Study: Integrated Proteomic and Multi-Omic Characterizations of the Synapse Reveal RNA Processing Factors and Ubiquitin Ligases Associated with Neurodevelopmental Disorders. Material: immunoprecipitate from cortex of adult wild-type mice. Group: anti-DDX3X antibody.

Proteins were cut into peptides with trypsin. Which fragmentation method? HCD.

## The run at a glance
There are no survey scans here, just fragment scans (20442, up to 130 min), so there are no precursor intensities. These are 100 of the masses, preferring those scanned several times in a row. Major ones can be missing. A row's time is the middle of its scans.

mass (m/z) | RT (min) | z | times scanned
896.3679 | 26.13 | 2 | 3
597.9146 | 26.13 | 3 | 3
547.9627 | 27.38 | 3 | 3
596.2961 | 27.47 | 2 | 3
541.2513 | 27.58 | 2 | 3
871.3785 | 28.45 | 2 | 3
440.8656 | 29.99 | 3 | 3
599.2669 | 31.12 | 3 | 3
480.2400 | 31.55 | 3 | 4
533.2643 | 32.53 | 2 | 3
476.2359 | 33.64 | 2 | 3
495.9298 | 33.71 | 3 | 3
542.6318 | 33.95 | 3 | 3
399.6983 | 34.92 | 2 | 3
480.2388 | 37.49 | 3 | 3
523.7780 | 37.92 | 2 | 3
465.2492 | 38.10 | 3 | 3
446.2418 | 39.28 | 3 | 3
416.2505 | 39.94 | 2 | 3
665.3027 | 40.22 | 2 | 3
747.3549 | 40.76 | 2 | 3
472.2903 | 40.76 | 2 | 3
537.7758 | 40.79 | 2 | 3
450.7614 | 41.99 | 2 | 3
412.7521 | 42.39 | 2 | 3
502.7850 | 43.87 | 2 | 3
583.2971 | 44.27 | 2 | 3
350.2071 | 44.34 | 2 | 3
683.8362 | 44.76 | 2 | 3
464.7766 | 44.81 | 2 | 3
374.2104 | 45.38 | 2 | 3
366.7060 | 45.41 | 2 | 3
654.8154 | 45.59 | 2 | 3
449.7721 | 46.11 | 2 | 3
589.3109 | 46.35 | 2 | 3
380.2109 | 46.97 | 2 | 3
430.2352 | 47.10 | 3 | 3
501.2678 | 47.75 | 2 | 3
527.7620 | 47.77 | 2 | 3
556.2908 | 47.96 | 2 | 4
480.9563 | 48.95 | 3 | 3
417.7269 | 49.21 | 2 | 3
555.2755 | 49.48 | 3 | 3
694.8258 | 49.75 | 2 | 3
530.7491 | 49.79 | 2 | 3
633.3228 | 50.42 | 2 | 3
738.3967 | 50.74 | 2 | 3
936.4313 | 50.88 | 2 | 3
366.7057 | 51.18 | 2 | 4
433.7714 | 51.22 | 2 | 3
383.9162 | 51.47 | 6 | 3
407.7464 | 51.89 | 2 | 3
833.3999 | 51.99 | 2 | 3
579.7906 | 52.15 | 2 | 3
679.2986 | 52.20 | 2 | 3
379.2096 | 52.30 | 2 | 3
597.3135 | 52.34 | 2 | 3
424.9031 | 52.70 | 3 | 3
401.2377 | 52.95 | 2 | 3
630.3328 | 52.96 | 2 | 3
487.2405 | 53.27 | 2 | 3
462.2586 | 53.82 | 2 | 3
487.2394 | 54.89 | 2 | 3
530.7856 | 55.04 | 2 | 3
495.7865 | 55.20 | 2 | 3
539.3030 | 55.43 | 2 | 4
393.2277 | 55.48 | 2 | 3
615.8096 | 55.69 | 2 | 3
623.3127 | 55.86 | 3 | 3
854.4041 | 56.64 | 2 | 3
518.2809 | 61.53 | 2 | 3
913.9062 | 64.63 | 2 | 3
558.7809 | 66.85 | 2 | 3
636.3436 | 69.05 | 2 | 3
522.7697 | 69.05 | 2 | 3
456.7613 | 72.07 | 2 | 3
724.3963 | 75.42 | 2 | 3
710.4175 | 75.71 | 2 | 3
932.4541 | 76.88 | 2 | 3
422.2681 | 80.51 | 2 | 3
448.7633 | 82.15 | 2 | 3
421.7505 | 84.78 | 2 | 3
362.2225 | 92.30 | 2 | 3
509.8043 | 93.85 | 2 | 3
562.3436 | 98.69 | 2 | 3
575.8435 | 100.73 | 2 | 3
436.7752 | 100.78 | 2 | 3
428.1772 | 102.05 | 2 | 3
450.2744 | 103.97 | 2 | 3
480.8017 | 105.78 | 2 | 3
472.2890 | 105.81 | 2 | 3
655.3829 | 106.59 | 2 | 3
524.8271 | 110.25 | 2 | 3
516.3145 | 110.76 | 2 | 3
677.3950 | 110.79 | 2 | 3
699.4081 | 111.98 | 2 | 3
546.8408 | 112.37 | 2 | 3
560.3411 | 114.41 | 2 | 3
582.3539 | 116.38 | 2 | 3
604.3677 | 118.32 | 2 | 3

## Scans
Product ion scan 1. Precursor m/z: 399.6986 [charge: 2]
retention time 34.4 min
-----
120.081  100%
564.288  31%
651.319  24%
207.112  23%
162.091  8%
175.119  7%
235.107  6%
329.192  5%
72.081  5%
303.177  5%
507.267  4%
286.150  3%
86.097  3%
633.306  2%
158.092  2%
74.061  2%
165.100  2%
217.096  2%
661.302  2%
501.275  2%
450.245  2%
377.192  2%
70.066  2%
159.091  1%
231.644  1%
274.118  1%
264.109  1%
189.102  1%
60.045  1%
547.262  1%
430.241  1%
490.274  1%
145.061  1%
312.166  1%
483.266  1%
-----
Suggested sequence: FSGGFGAR [0.99]
Source protein: ATP-dependent RNA helicase DDX3X (Ddx3x, Q62167, Mus musculus) (or a close relative)
Peak labels:
* 120.081 = immonium F
* 564.288 = y(6)
* 651.319 = y(7)
* 207.112 = a(2)
* 175.119 = y(1)
* 235.107 = b(2)
* 303.177 = y(3)
* 507.267 = y(5)
* 286.150 = y(3)-NH3
* 633.306 = y(7)-H2O
* 158.092 = y(1)-NH3
* 217.096 = b(2)-H2O
* 450.245 = y(4)
* 274.118 = b(3)-H2O
* 60.045 = immonium S
* 547.262 = y(6)-NH3
* 145.061 = SG internal

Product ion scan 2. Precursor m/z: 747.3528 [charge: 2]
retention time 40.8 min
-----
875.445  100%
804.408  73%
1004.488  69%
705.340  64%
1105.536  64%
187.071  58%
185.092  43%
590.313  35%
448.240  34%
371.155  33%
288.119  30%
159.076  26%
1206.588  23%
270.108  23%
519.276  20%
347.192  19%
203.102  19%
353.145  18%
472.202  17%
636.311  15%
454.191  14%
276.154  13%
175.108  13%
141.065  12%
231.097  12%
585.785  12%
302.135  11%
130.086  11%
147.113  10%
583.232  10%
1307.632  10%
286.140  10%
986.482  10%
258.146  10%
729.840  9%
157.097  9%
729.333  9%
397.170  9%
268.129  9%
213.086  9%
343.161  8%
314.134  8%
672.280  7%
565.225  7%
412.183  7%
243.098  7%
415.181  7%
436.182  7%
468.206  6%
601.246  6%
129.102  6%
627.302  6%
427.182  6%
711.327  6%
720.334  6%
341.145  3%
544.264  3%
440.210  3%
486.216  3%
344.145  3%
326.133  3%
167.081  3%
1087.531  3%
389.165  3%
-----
Suggested sequence: GETTTEAVDAATAEK [0.99]
Source protein: Immunoglobulin G-binding protein G (spg, P06654, Streptococcus sp.), a common contaminant
Peak labels:
* 875.445 = y(9)
* 804.408 = y(8)
* 1004.488 = y(10)
* 705.340 = y(7)
* 1105.536 = y(11)
* 187.071 = b(2)
* 185.092 = TT-H2O internal
* 590.313 = y(6)
* 448.240 = y(4)
* 371.155 = b(4)-H2O
* 288.119 = b(3)
* 159.076 = a(2)
* 1206.588 = y(12)
* 270.108 = b(3)-H2O
* 519.276 = y(5)
* 347.192 = y(3)
* 203.102 = TT internal
* 472.202 = b(5)-H2O
* 276.154 = y(2)
* 175.108 = TT-CO internal
* 231.097 = ET internal
* 302.135 = TEA internal
* 130.086 = y(1)-NH3
* 147.113 = y(1)
* 1307.632 = y(13)
* 286.140 = AVD internal
* 986.482 = y(10)-H2O
* 258.146 = y(2)-H2O
* 213.086 = ET-H2O internal
* 672.280 = b(7)-H2O
* 415.181 = EAVD internal
* 601.246 = b(6)-H2O
* 129.102 = y(1)-H2O
* 544.264 = y(11)-H2O(2+)
* 1087.531 = y(11)-H2O
* 389.165 = b(4)

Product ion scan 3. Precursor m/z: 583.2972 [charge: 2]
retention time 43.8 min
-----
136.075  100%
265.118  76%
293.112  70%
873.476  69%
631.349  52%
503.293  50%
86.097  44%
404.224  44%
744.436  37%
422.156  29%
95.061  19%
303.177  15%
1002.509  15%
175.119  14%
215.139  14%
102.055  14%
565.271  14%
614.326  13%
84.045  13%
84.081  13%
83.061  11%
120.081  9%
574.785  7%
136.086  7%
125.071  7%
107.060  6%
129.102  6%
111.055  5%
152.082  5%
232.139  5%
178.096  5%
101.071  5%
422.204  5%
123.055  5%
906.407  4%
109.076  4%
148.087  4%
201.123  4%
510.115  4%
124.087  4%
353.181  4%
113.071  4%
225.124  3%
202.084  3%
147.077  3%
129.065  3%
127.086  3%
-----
Suggested sequence: YEELQVTAGR [0.99]
Source protein: Keratin, type II cytoskeletal 6A (KRT6A, P02538, Homo sapiens) (or a close relative), a common contaminant
Peak labels:
* 136.075 = immonium Y
* 265.118 = a(2)
* 293.112 = b(2)
* 873.476 = y(8)
* 631.349 = y(6)
* 503.293 = y(5)
* 86.097 = immonium L/I
* 404.224 = y(4)
* 744.436 = y(7)
* 422.156 = b(3)
* 303.177 = y(3)
* 175.119 = y(1)
* 102.055 = immonium E
* 614.326 = y(6)-NH3
* 84.045 = immonium E-H2O
* 574.785 = precursor-NH3(2+)
* 232.139 = y(2)
* 101.071 = immonium Q
* 201.123 = VT internal
* 129.065 = AG internal

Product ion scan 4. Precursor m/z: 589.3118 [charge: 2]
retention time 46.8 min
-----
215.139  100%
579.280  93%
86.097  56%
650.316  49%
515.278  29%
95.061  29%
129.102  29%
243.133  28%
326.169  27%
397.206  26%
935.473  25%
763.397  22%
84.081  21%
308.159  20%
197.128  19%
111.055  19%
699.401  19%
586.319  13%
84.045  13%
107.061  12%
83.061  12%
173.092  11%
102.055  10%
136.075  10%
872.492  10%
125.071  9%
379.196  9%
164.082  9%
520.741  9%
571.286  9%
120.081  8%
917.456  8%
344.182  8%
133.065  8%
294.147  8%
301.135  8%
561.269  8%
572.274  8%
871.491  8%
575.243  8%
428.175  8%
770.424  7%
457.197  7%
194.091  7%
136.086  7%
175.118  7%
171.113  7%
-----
Suggested sequence: EITALAPSTM[Oxidation]K [0.99]
Source protein: Actin, cytoplasmic 1 (Actb, P60710, Mus musculus) (or a close relative)
Peak labels:
* 215.139 = a(2)
* 579.280 = y(5)
* 86.097 = immonium L/I
* 650.316 = y(6)
* 515.278 = y(5)-CH4SO
* 129.102 = y(1)-H2O
* 243.133 = b(2)
* 326.169 = b(3)-H2O
* 397.206 = b(4)-H2O
* 935.473 = y(9)
* 763.397 = y(7)
* 84.081 = immonium K-NH3
* 699.401 = y(7)-CH4SO
* 586.319 = y(6)-CH4SO
* 84.045 = immonium E-H2O
* 173.092 = TA internal
* 102.055 = a(1)
* 344.182 = b(3)
* 294.147 = y(2)
* 561.269 = y(5)-H2O
* 871.491 = y(9)-CH4SO

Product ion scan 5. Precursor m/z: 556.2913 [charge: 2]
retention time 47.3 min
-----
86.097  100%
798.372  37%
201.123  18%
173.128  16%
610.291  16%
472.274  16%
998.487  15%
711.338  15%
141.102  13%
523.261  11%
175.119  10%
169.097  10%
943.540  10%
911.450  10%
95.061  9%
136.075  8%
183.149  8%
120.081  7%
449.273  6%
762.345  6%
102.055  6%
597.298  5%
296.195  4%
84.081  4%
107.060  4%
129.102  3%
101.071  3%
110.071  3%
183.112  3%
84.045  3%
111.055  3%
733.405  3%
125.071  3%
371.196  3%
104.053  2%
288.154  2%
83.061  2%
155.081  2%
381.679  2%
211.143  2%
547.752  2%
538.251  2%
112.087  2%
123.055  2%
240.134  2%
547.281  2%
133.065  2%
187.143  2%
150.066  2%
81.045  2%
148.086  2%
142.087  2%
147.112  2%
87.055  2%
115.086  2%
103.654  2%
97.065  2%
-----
Suggested sequence: ISISTSGGSFR [0.99]
Source protein: Keratin, type II cytoskeletal 5 (KRT5, P13647, Homo sapiens) (or a close relative), a common contaminant
Peak labels:
* 86.097 = immonium L/I
* 798.372 = y(8)
* 201.123 = b(2)
* 173.128 = a(2)
* 610.291 = y(6)
* 998.487 = y(10)
* 711.338 = y(7)
* 523.261 = y(5)
* 175.119 = y(1)
* 911.450 = y(9)
* 120.081 = immonium F
* 296.195 = b(3)-H2O
* 183.112 = b(2)-H2O
* 288.154 = SIS internal
* 112.087 = immonium R-NH3
* 547.281 = precursor-H2O(2+)

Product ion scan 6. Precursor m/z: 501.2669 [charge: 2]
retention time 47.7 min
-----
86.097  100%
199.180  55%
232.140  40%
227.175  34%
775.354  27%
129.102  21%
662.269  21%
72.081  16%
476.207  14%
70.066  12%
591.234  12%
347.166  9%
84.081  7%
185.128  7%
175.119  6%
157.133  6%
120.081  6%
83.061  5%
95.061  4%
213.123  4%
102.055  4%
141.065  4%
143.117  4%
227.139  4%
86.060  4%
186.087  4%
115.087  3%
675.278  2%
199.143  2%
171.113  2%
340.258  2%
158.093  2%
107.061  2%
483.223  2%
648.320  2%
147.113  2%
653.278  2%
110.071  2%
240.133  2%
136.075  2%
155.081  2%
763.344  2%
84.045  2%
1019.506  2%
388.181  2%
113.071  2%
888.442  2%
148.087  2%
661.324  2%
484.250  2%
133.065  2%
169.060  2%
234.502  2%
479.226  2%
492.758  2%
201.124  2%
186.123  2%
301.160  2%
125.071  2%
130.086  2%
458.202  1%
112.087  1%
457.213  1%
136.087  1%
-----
Suggested sequence: LLLADEN[Deamidated]GR [0.99]
Source protein: Electrogenic aspartate/glutamate antiporter SLC25A12, mitochondrial (Slc25a12, Q8BH59, Mus musculus)
Peak labels:
* 86.097 = immonium L/I
* 199.180 = a(2)
* 232.140 = y(2)
* 227.175 = b(2)
* 775.354 = y(7)
* 662.269 = y(6)
* 476.207 = y(4)
* 591.234 = y(5)
* 347.166 = y(3)
* 185.128 = LA internal
* 175.119 = y(1)
* 157.133 = LA-CO internal
* 102.055 = immonium E
* 340.258 = b(3)
* 158.093 = y(1)-NH3
* 84.045 = immonium E-H2O
* 388.181 = y(7)(2+)
* 888.442 = y(8)
* 492.758 = precursor-NH3(2+)
* 458.202 = y(4)-H2O
* 112.087 = immonium R-NH3

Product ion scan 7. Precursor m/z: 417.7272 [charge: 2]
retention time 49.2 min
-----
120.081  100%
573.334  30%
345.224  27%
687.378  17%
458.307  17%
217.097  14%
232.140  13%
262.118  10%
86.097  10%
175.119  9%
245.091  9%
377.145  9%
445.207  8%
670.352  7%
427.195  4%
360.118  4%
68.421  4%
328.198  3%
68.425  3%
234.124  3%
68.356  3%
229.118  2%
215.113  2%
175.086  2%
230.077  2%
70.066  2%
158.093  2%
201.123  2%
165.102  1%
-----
Suggested sequence: FNDILGR [0.99]
Source protein: Casein kinase II subunit alpha (Csnk2a1, Q60737, Mus musculus) (or a close relative)
Peak labels:
* 120.081 = immonium F
* 573.334 = y(5)
* 345.224 = y(3)
* 687.378 = y(6)
* 458.307 = y(4)
* 232.140 = y(2)
* 262.118 = b(2)
* 86.097 = immonium L/I
* 175.119 = y(1)
* 245.091 = b(2)-NH3
* 377.145 = b(3)
* 670.352 = y(6)-NH3
* 360.118 = b(3)-NH3
* 328.198 = y(3)-NH3
* 234.124 = a(2)
* 229.118 = DI internal
* 215.113 = y(2)-NH3
* 230.077 = ND internal
* 158.093 = y(1)-NH3
* 201.123 = DI-CO internal

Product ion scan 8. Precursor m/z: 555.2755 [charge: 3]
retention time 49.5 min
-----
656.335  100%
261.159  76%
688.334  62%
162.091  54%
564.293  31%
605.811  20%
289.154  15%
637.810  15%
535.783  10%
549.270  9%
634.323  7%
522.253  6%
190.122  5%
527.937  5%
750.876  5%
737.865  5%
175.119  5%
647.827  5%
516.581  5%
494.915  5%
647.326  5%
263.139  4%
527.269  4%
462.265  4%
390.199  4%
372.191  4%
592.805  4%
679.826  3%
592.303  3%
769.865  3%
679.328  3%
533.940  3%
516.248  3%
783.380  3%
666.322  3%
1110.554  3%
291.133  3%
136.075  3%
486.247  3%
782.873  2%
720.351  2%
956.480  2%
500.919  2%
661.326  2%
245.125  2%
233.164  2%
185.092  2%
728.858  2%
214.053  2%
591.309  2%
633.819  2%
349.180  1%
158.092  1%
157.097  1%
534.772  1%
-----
Suggested sequence: [Delta:H(2)C(2)]-VYTM[Oxidation]GPPREELSSR [0.80]
Peak labels:
* 656.335 = y(12)-CH4SO(2+)
* 261.159 = a(2)
* 688.334 = y(12)(2+)
* 564.293 = y(10)(2+)
* 605.811 = y(11)-CH4SO(2+)
* 289.154 = b(2)
* 637.810 = y(11)(2+)
* 535.783 = y(9)(2+)
* 549.270 = precursor-H2O(3+)
* 737.865 = y(13)-CH4SO(2+)
* 175.119 = y(1)
* 527.269 = y(9)-NH3(2+)
* 462.265 = y(4)
* 390.199 = b(3)
* 372.191 = b(3)-H2O
* 679.826 = y(12)-NH3(2+)
* 769.865 = y(13)(2+)
* 679.328 = y(12)-H2O(2+)
* 533.940 = precursor-CH4SO(3+)
* 1110.554 = y(10)-NH3
* 136.075 = immonium Y
* 720.351 = y(6)
* 956.480 = y(8)-NH3
* 245.125 = y(2)-NH3
* 591.309 = y(5)
* 349.180 = y(3)
* 158.092 = y(1)-NH3

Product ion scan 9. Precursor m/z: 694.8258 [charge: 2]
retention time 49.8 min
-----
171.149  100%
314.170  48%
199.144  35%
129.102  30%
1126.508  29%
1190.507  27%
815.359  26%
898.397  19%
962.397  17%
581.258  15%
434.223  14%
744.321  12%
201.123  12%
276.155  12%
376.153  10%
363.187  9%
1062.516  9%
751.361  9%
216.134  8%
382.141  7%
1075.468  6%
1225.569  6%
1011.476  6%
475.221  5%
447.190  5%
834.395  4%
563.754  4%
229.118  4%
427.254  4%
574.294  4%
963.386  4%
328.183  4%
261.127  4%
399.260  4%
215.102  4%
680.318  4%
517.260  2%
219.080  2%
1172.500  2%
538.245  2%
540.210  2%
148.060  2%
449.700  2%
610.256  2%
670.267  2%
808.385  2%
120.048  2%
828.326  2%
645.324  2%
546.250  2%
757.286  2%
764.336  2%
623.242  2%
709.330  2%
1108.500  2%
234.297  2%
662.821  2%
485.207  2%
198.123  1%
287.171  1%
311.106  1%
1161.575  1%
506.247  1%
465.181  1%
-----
Suggested sequence: VVDLM[Oxidation]AYM[Oxidation]ASKE [0.99]
Source protein: Glyceraldehyde-3-phosphate dehydrogenase (Gapdh, P16858, Mus musculus)
Peak labels:
* 171.149 = a(2)
* 314.170 = b(3)
* 199.144 = b(2)
* 1126.508 = y(10)-CH4SO
* 1190.507 = y(10)
* 815.359 = y(7)
* 898.397 = y(8)-CH4SO
* 962.397 = y(8)
* 581.258 = y(5)
* 434.223 = y(4)
* 744.321 = y(6)
* 201.123 = DL-CO internal
* 276.155 = y(2)
* 376.153 = DLM[Oxidation] internal
* 363.187 = y(3)
* 751.361 = y(7)-CH4SO
* 216.134 = SK internal
* 382.141 = M[Oxidation]AY internal
* 1075.468 = y(9)
* 1225.569 = y(11)-CH4SO
* 1011.476 = y(9)-CH4SO
* 475.221 = VDLM[Oxidation] internal
* 447.190 = DLM[Oxidation]A internal
* 229.118 = DL internal
* 427.254 = b(4)
* 574.294 = b(5)
* 328.183 = VDL internal
* 261.127 = LM[Oxidation] internal
* 399.260 = a(4)
* 215.102 = VD internal
* 680.318 = y(6)-CH4SO
* 517.260 = y(5)-CH4SO
* 219.080 = M[Oxidation]A internal
* 1172.500 = y(10)-H2O
* 538.245 = y(9)(2+)
* 148.060 = y(1)
* 808.385 = b(7)
* 645.324 = b(6)
* 662.821 = precursor-CH4SO(2+)
* 198.123 = SK-H2O internal
* 287.171 = ASK internal
* 311.106 = YM[Oxidation] internal
* 506.247 = y(9)-CH4SO(2+)

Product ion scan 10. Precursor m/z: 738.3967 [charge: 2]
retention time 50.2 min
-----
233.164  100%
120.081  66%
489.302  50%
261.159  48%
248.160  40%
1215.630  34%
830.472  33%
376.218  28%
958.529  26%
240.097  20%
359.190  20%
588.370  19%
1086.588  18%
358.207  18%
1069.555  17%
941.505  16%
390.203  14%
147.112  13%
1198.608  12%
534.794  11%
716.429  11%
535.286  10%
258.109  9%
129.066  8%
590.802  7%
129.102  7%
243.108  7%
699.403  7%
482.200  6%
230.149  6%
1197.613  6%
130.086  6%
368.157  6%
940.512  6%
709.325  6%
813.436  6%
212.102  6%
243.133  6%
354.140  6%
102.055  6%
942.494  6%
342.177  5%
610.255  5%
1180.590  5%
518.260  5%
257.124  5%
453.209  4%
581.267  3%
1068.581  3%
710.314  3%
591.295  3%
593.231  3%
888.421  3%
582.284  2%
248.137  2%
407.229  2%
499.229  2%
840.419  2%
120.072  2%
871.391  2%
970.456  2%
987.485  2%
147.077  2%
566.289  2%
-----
Suggested sequence: FLEQQNQVLQTK [0.99]
Source protein: Keratin, type II cytoskeletal 1 (KRT1, P04264, Homo sapiens) (or a close relative), a common contaminant
Peak labels:
* 233.164 = a(2)
* 120.081 = immonium F
* 489.302 = y(4)
* 261.159 = b(2)
* 248.160 = y(2)
* 1215.630 = y(10)
* 830.472 = y(7)
* 376.218 = y(3)
* 958.529 = y(8)
* 240.097 = EQ-H2O internal
* 359.190 = y(3)-NH3
* 588.370 = y(5)
* 1086.588 = y(9)
* 358.207 = y(3)-H2O
* 1069.555 = y(9)-NH3
* 941.505 = y(8)-NH3
* 390.203 = b(3)
* 147.112 = y(1)
* 1198.608 = y(10)-NH3
* 534.794 = y(9)-H2O(2+)
* 716.429 = y(6)
* 535.286 = y(9)-NH3(2+)
* 258.109 = EQ internal
* 129.102 = y(1)-H2O
* 243.108 = QN internal
* 699.403 = y(6)-NH3
* 230.149 = y(2)-H2O
* 1197.613 = y(10)-H2O
* 130.086 = y(1)-NH3
* 940.512 = y(8)-H2O
* 243.133 = LE internal
* 102.055 = immonium E
* 342.177 = NQV internal
* 518.260 = b(4)
* 257.124 = QQ internal
* 1068.581 = y(9)-H2O
* 888.421 = b(7)
* 407.229 = y(7)-NH3(2+)
* 871.391 = b(7)-NH3
* 970.456 = b(8)-NH3
* 987.485 = b(8)

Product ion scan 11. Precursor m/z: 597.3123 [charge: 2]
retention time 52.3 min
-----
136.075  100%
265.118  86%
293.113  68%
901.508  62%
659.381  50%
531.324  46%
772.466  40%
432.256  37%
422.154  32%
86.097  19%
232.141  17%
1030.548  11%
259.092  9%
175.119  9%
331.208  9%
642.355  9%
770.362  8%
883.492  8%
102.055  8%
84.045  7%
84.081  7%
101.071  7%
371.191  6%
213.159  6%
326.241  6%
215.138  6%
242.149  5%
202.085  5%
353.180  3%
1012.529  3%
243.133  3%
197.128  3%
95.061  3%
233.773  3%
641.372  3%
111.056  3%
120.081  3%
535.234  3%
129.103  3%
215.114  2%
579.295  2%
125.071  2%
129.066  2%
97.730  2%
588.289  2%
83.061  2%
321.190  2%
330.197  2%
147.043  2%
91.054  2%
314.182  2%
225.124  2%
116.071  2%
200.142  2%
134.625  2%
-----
Suggested sequence: YEELQVTVGR [0.99]
Source protein: Keratin, type II cytoskeletal 2 epidermal (KRT2, P35908, Homo sapiens) (or a close relative), a common contaminant
Peak labels:
* 136.075 = immonium Y
* 265.118 = a(2)
* 293.113 = b(2)
* 901.508 = y(8)
* 659.381 = y(6)
* 531.324 = y(5)
* 772.466 = y(7)
* 432.256 = y(4)
* 422.154 = b(3)
* 86.097 = immonium L/I
* 232.141 = y(2)
* 1030.548 = y(9)
* 259.092 = EE internal
* 175.119 = y(1)
* 331.208 = y(3)
* 642.355 = y(6)-NH3
* 883.492 = y(8)-H2O
* 102.055 = immonium E
* 84.045 = immonium E-H2O
* 101.071 = immonium Q
* 371.191 = ELQ internal
* 215.138 = EL-CO internal
* 242.149 = LQ internal
* 353.180 = ELQ-H2O internal
* 243.133 = EL internal
* 641.372 = y(6)-H2O
* 535.234 = b(4)
* 215.114 = y(2)-NH3
* 321.190 = y(6)-H2O(2+)
* 330.197 = y(6)(2+)
* 314.182 = y(3)-NH3
* 225.124 = EL-H2O internal

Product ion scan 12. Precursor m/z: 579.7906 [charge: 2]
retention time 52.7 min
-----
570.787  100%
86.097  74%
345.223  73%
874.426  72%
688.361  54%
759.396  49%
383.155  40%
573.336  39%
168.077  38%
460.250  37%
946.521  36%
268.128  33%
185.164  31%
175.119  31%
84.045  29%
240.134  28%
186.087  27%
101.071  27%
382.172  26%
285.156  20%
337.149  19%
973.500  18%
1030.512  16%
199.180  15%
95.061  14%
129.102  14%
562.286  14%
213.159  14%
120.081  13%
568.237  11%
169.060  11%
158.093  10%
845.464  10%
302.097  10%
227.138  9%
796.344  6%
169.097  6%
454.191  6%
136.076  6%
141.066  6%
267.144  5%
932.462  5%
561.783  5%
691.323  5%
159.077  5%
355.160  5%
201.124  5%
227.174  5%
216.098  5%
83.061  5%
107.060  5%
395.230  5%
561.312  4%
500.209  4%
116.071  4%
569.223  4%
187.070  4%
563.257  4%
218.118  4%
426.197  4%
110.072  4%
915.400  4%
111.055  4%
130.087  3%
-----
Suggested sequence: QGVDADIN[Deamidated]GLR [0.99]
Source protein: Keratin, type I cytoskeletal 9 (KRT9, P35527, Homo sapiens) (or a close relative), a common contaminant
Peak labels:
* 570.787 = precursor-H2O(2+)
* 86.097 = immonium L/I
* 345.223 = y(3)
* 874.426 = y(8)
* 688.361 = y(6)
* 759.396 = y(7)
* 383.155 = b(4)-NH3
* 573.336 = y(5)
* 168.077 = b(2)-H2O
* 460.250 = y(4)
* 268.128 = b(3)-NH3
* 175.119 = y(1)
* 84.045 = immonium Q-NH3
* 186.087 = b(2)
* 101.071 = a(1)
* 382.172 = b(4)-H2O
* 285.156 = b(3)
* 973.500 = y(9)
* 1030.512 = y(10)
* 568.237 = b(6)-H2O
* 169.060 = b(2)-NH3
* 158.093 = a(2)
* 302.097 = DAD internal
* 796.344 = b(8)-H2O
* 454.191 = b(5)-NH3
* 267.144 = b(3)-H2O
* 159.077 = DA-CO internal
* 569.223 = b(6)-NH3
* 187.070 = DA internal

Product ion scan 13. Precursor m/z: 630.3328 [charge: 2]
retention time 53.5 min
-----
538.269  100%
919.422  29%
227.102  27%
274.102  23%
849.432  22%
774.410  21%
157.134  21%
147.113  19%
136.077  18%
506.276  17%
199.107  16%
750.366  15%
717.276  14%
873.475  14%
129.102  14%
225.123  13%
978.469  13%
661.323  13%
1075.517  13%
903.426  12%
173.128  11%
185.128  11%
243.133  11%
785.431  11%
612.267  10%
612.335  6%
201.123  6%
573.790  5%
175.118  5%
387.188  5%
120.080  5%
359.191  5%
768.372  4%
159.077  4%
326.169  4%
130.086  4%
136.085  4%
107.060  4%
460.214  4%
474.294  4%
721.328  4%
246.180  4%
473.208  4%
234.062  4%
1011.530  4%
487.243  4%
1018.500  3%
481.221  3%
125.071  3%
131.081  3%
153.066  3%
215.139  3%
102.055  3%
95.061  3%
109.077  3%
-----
Suggested sequence: LAPEVM[Oxidation]EDLVK [0.99]
Source protein: Visinin-like protein 1 (Vsnl1, P62761, Mus musculus)
Peak labels:
* 538.269 = y(9)(2+)
* 849.432 = y(7)
* 157.134 = a(2)
* 147.113 = y(1)
* 750.366 = y(6)
* 717.276 = PEVM[Oxidation]ED internal
* 129.102 = y(1)-H2O
* 978.469 = y(8)
* 1075.517 = y(9)
* 185.128 = b(2)
* 573.790 = y(10)(2+)
* 768.372 = b(7)-H2O
* 326.169 = PEV internal
* 130.086 = y(1)-NH3
* 474.294 = y(4)
* 246.180 = y(2)
* 473.208 = PEVM[Oxidation] internal
* 1011.530 = y(9)-CH4SO
* 102.055 = immonium E

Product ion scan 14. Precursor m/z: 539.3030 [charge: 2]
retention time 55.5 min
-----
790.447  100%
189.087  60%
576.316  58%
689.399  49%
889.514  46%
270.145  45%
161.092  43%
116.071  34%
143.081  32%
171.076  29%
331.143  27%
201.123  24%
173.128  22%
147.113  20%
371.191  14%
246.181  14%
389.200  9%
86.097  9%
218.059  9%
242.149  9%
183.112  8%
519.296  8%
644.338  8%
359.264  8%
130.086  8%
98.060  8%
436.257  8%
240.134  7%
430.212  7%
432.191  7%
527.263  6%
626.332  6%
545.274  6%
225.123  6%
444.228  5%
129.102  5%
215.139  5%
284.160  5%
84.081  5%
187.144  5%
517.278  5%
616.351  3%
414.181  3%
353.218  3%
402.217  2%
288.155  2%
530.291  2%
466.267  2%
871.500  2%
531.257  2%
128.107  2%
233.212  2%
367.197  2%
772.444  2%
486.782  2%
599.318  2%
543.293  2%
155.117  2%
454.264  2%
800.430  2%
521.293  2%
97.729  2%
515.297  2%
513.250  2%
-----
Suggested sequence: TSSLLAC[Carbamidomethyl]VVK [0.99]
Source protein: Protein transport protein Sec31B (Sec31b, Q3TZ89, Mus musculus)
Peak labels:
* 189.087 = b(2)
* 576.316 = y(5)
* 689.399 = y(6)
* 889.514 = y(8)
* 270.145 = SSL-H2O internal
* 161.092 = a(2)
* 171.076 = b(2)-H2O
* 331.143 = AC[Carbamidomethyl]V internal
* 201.123 = SL internal
* 173.128 = SL-CO internal
* 147.113 = y(1)
* 371.191 = b(4)-H2O
* 246.181 = y(2)
* 389.200 = b(4)
* 86.097 = immonium L/I
* 183.112 = SL-H2O internal
* 130.086 = y(1)-NH3
* 436.257 = y(8)-H2O(2+)
* 430.212 = AC[Carbamidomethyl]VV internal
* 444.228 = LAC[Carbamidomethyl]V internal
* 129.102 = y(1)-H2O
* 84.081 = immonium K-NH3
* 288.155 = SSL internal
* 530.291 = precursor-H2O(2+)
* 871.500 = y(8)-H2O

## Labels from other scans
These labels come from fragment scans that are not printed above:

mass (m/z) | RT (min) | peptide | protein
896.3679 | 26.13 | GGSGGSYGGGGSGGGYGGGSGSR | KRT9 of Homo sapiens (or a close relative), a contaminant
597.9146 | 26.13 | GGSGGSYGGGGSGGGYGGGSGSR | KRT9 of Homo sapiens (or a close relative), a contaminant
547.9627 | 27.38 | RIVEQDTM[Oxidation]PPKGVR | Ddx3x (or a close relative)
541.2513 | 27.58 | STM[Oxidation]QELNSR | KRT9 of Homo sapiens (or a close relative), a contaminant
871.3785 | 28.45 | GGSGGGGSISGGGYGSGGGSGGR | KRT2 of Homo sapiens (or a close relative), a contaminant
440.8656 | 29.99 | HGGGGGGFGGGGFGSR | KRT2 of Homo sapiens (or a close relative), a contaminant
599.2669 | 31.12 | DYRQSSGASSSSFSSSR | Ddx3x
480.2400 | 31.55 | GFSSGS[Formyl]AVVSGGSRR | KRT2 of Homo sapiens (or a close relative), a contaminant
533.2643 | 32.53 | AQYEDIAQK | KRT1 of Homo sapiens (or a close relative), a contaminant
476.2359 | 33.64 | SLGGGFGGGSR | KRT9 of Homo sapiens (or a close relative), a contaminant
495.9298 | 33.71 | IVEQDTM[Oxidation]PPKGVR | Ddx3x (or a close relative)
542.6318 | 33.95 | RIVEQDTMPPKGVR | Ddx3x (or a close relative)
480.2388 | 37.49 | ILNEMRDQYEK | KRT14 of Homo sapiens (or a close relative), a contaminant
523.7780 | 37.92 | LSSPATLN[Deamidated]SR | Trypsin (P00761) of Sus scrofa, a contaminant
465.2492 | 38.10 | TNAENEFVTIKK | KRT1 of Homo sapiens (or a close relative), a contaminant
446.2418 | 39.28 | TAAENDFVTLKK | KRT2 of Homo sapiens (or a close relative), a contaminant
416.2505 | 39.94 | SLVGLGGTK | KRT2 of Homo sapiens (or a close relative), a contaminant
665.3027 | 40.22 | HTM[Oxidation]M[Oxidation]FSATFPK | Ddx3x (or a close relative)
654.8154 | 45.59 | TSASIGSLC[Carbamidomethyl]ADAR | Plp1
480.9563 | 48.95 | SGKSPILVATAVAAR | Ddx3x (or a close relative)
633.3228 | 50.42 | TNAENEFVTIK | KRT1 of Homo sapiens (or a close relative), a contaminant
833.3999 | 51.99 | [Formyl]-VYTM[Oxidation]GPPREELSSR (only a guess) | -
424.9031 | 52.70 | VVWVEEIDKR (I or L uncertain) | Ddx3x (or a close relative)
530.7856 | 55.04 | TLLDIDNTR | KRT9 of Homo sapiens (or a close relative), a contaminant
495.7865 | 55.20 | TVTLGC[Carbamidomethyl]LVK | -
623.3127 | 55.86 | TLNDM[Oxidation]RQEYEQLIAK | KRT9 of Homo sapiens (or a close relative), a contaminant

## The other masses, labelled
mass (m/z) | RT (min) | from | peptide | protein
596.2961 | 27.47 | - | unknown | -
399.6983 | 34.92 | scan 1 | FSGGFGAR | Ddx3x (or a close relative)
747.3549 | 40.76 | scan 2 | GETTTEAVDAATAEK | spg of Streptococcus sp., a contaminant
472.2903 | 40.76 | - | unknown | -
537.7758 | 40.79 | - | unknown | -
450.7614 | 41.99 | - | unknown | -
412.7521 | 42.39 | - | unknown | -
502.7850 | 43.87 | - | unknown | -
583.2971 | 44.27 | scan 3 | YEELQVTAGR | KRT6A of Homo sapiens (or a close relative), a contaminant
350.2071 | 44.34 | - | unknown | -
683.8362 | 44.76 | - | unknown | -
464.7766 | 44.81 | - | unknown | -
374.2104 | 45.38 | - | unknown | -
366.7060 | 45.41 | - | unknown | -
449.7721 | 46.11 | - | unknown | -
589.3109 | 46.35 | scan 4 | EITALAPSTM[Oxidation]K | Actb (or a close relative)
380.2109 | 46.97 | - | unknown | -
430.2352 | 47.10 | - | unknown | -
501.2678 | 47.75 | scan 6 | LLLADEN[Deamidated]GR | Slc25a12
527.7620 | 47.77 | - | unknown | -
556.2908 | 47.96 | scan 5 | ISISTSGGSFR | KRT5 of Homo sapiens (or a close relative), a contaminant
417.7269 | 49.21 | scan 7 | FNDILGR | Csnk2a1 (or a close relative)
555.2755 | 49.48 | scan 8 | [Delta:H(2)C(2)]-VYTM[Oxidation]GPPREELSSR (uncertain) | -
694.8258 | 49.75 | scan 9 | VVDLM[Oxidation]AYM[Oxidation]ASKE | Gapdh
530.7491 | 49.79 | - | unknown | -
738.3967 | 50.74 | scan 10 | FLEQQNQVLQTK | KRT1 of Homo sapiens (or a close relative), a contaminant
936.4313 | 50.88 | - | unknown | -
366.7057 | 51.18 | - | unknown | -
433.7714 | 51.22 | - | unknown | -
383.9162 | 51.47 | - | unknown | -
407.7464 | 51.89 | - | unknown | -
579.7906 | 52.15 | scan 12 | QGVDADIN[Deamidated]GLR | KRT9 of Homo sapiens (or a close relative), a contaminant
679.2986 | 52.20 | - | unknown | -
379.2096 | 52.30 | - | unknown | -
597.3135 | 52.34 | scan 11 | YEELQVTVGR | KRT2 of Homo sapiens (or a close relative), a contaminant
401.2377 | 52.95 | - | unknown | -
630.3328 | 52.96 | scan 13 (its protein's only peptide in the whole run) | LAPEVM[Oxidation]EDLVK | Vsnl1 (rests on one peptide)
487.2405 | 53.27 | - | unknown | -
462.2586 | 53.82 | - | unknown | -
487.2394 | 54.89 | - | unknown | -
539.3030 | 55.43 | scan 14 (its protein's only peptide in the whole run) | TSSLLAC[Carbamidomethyl]VVK | Sec31b (rests on one peptide)
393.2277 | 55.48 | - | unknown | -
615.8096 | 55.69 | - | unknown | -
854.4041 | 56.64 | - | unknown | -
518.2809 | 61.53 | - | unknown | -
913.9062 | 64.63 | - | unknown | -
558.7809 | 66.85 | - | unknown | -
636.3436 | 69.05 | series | likely an ethoxylated polymer, in a series 44.026 Da apart in neutral mass | -
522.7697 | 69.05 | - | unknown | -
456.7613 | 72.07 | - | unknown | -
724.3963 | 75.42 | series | likely an ethoxylated polymer, in a series 44.026 Da apart in neutral mass | -
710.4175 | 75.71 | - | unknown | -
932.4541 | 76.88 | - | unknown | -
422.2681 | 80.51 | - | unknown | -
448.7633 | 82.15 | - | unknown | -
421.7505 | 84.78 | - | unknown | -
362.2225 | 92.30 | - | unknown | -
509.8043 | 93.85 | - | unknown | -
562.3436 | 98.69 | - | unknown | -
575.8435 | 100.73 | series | likely an ethoxylated polymer, in a series 44.026 Da apart in neutral mass | -
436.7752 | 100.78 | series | likely an ethoxylated polymer, in a series 44.026 Da apart in neutral mass | -
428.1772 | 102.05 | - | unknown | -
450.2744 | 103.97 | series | likely an ethoxylated polymer, in a series 44.026 Da apart in neutral mass | -
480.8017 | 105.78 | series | likely an ethoxylated polymer, in a series 44.026 Da apart in neutral mass | -
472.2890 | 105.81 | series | likely an ethoxylated polymer, in a series 44.026 Da apart in neutral mass | -
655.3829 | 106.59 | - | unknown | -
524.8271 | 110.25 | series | likely an ethoxylated polymer, in a series 44.026 Da apart in neutral mass | -
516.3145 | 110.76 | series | likely an ethoxylated polymer, in a series 44.026 Da apart in neutral mass | -
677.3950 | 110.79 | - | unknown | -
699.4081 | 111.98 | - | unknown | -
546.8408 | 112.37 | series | likely an ethoxylated polymer, in a series 44.026 Da apart in neutral mass | -
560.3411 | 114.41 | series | likely an ethoxylated polymer, in a series 44.026 Da apart in neutral mass | -
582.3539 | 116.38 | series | likely an ethoxylated polymer, in a series 44.026 Da apart in neutral mass | -
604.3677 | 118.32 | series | likely an ethoxylated polymer, in a series 44.026 Da apart in neutral mass | -

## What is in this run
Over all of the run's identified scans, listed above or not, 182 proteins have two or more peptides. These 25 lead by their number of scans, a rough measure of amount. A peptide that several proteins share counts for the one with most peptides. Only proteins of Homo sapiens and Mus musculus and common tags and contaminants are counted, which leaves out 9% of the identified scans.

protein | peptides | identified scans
ATP-dependent RNA helicase DDX3X (Ddx3x, Q62167, Mus musculus) | 48 | 184
Keratin, type II cytoskeletal 1 (KRT1, P04264, Homo sapiens), a common contaminant | 56 | 146
Keratin, type I cytoskeletal 9 (KRT9, P35527, Homo sapiens), a common contaminant | 32 | 94
Keratin, type I cytoskeletal 10 (KRT10, P13645, Homo sapiens), a common contaminant | 32 | 85
Keratin, type II cytoskeletal 2 epidermal (KRT2, P35908, Homo sapiens), a common contaminant | 35 | 79
Trypsin (P00761, Sus scrofa), a common contaminant | 6 | 71
Actin, cytoplasmic 1 (Actb, P60710, Mus musculus) (or a close relative) | 18 | 43
Immunoglobulin G-binding protein G (spg, P06654, Streptococcus sp.), a common contaminant | 15 | 36
Desmoplakin (DSP, P15924, Homo sapiens) | 26 | 31
Keratin, type II cytoskeletal 5 (KRT5, P13647, Homo sapiens), a common contaminant | 18 | 31
Sodium/potassium-transporting ATPase subunit alpha-3 (Atp1a3, Q6PIC6, Mus musculus) | 23 | 30
Albumin (ALB, P02769, Bos taurus), a common contaminant | 21 | 30
Keratin, type I cytoskeletal 14 (KRT14, P02533, Homo sapiens), a common contaminant | 16 | 25
Keratin, type II cytoskeletal 6B (KRT6B, P04259, Homo sapiens), a common contaminant | 17 | 23
Immunoglobulin heavy constant gamma 2B (Ighg2b, P01867, Mus musculus) | 13 | 20
Glyceraldehyde-3-phosphate dehydrogenase (Gapdh, P16858, Mus musculus) | 11 | 20
Hornerin (HRNR, Q86YZ3, Homo sapiens), a common contaminant | 13 | 19
Electrogenic aspartate/glutamate antiporter SLC25A12, mitochondrial (Slc25a12, Q8BH59, Mus musculus) | 11 | 18
Sarcoplasmic/endoplasmic reticulum calcium ATPase 2 (Atp2a2, O55143, Mus musculus) | 15 | 17
Casein kinase II subunit alpha (Csnk2a1, Q60737, Mus musculus) (or a close relative) | 8 | 16
Dihydropyrimidinase-related protein 2 (Dpysl2, O08553, Mus musculus) | 10 | 13
Ferritin heavy chain (Fth1, P09528, Mus musculus) | 8 | 13
2',3'-cyclic-nucleotide 3'-phosphodiesterase (Cnp, P16330, Mus musculus) | 12 | 12
AP-2 complex subunit alpha-1 (Ap2a1, P17426, Mus musculus) | 11 | 12
Clathrin heavy chain 1 (Cltc, Q68FD5, Mus musculus) | 11 | 12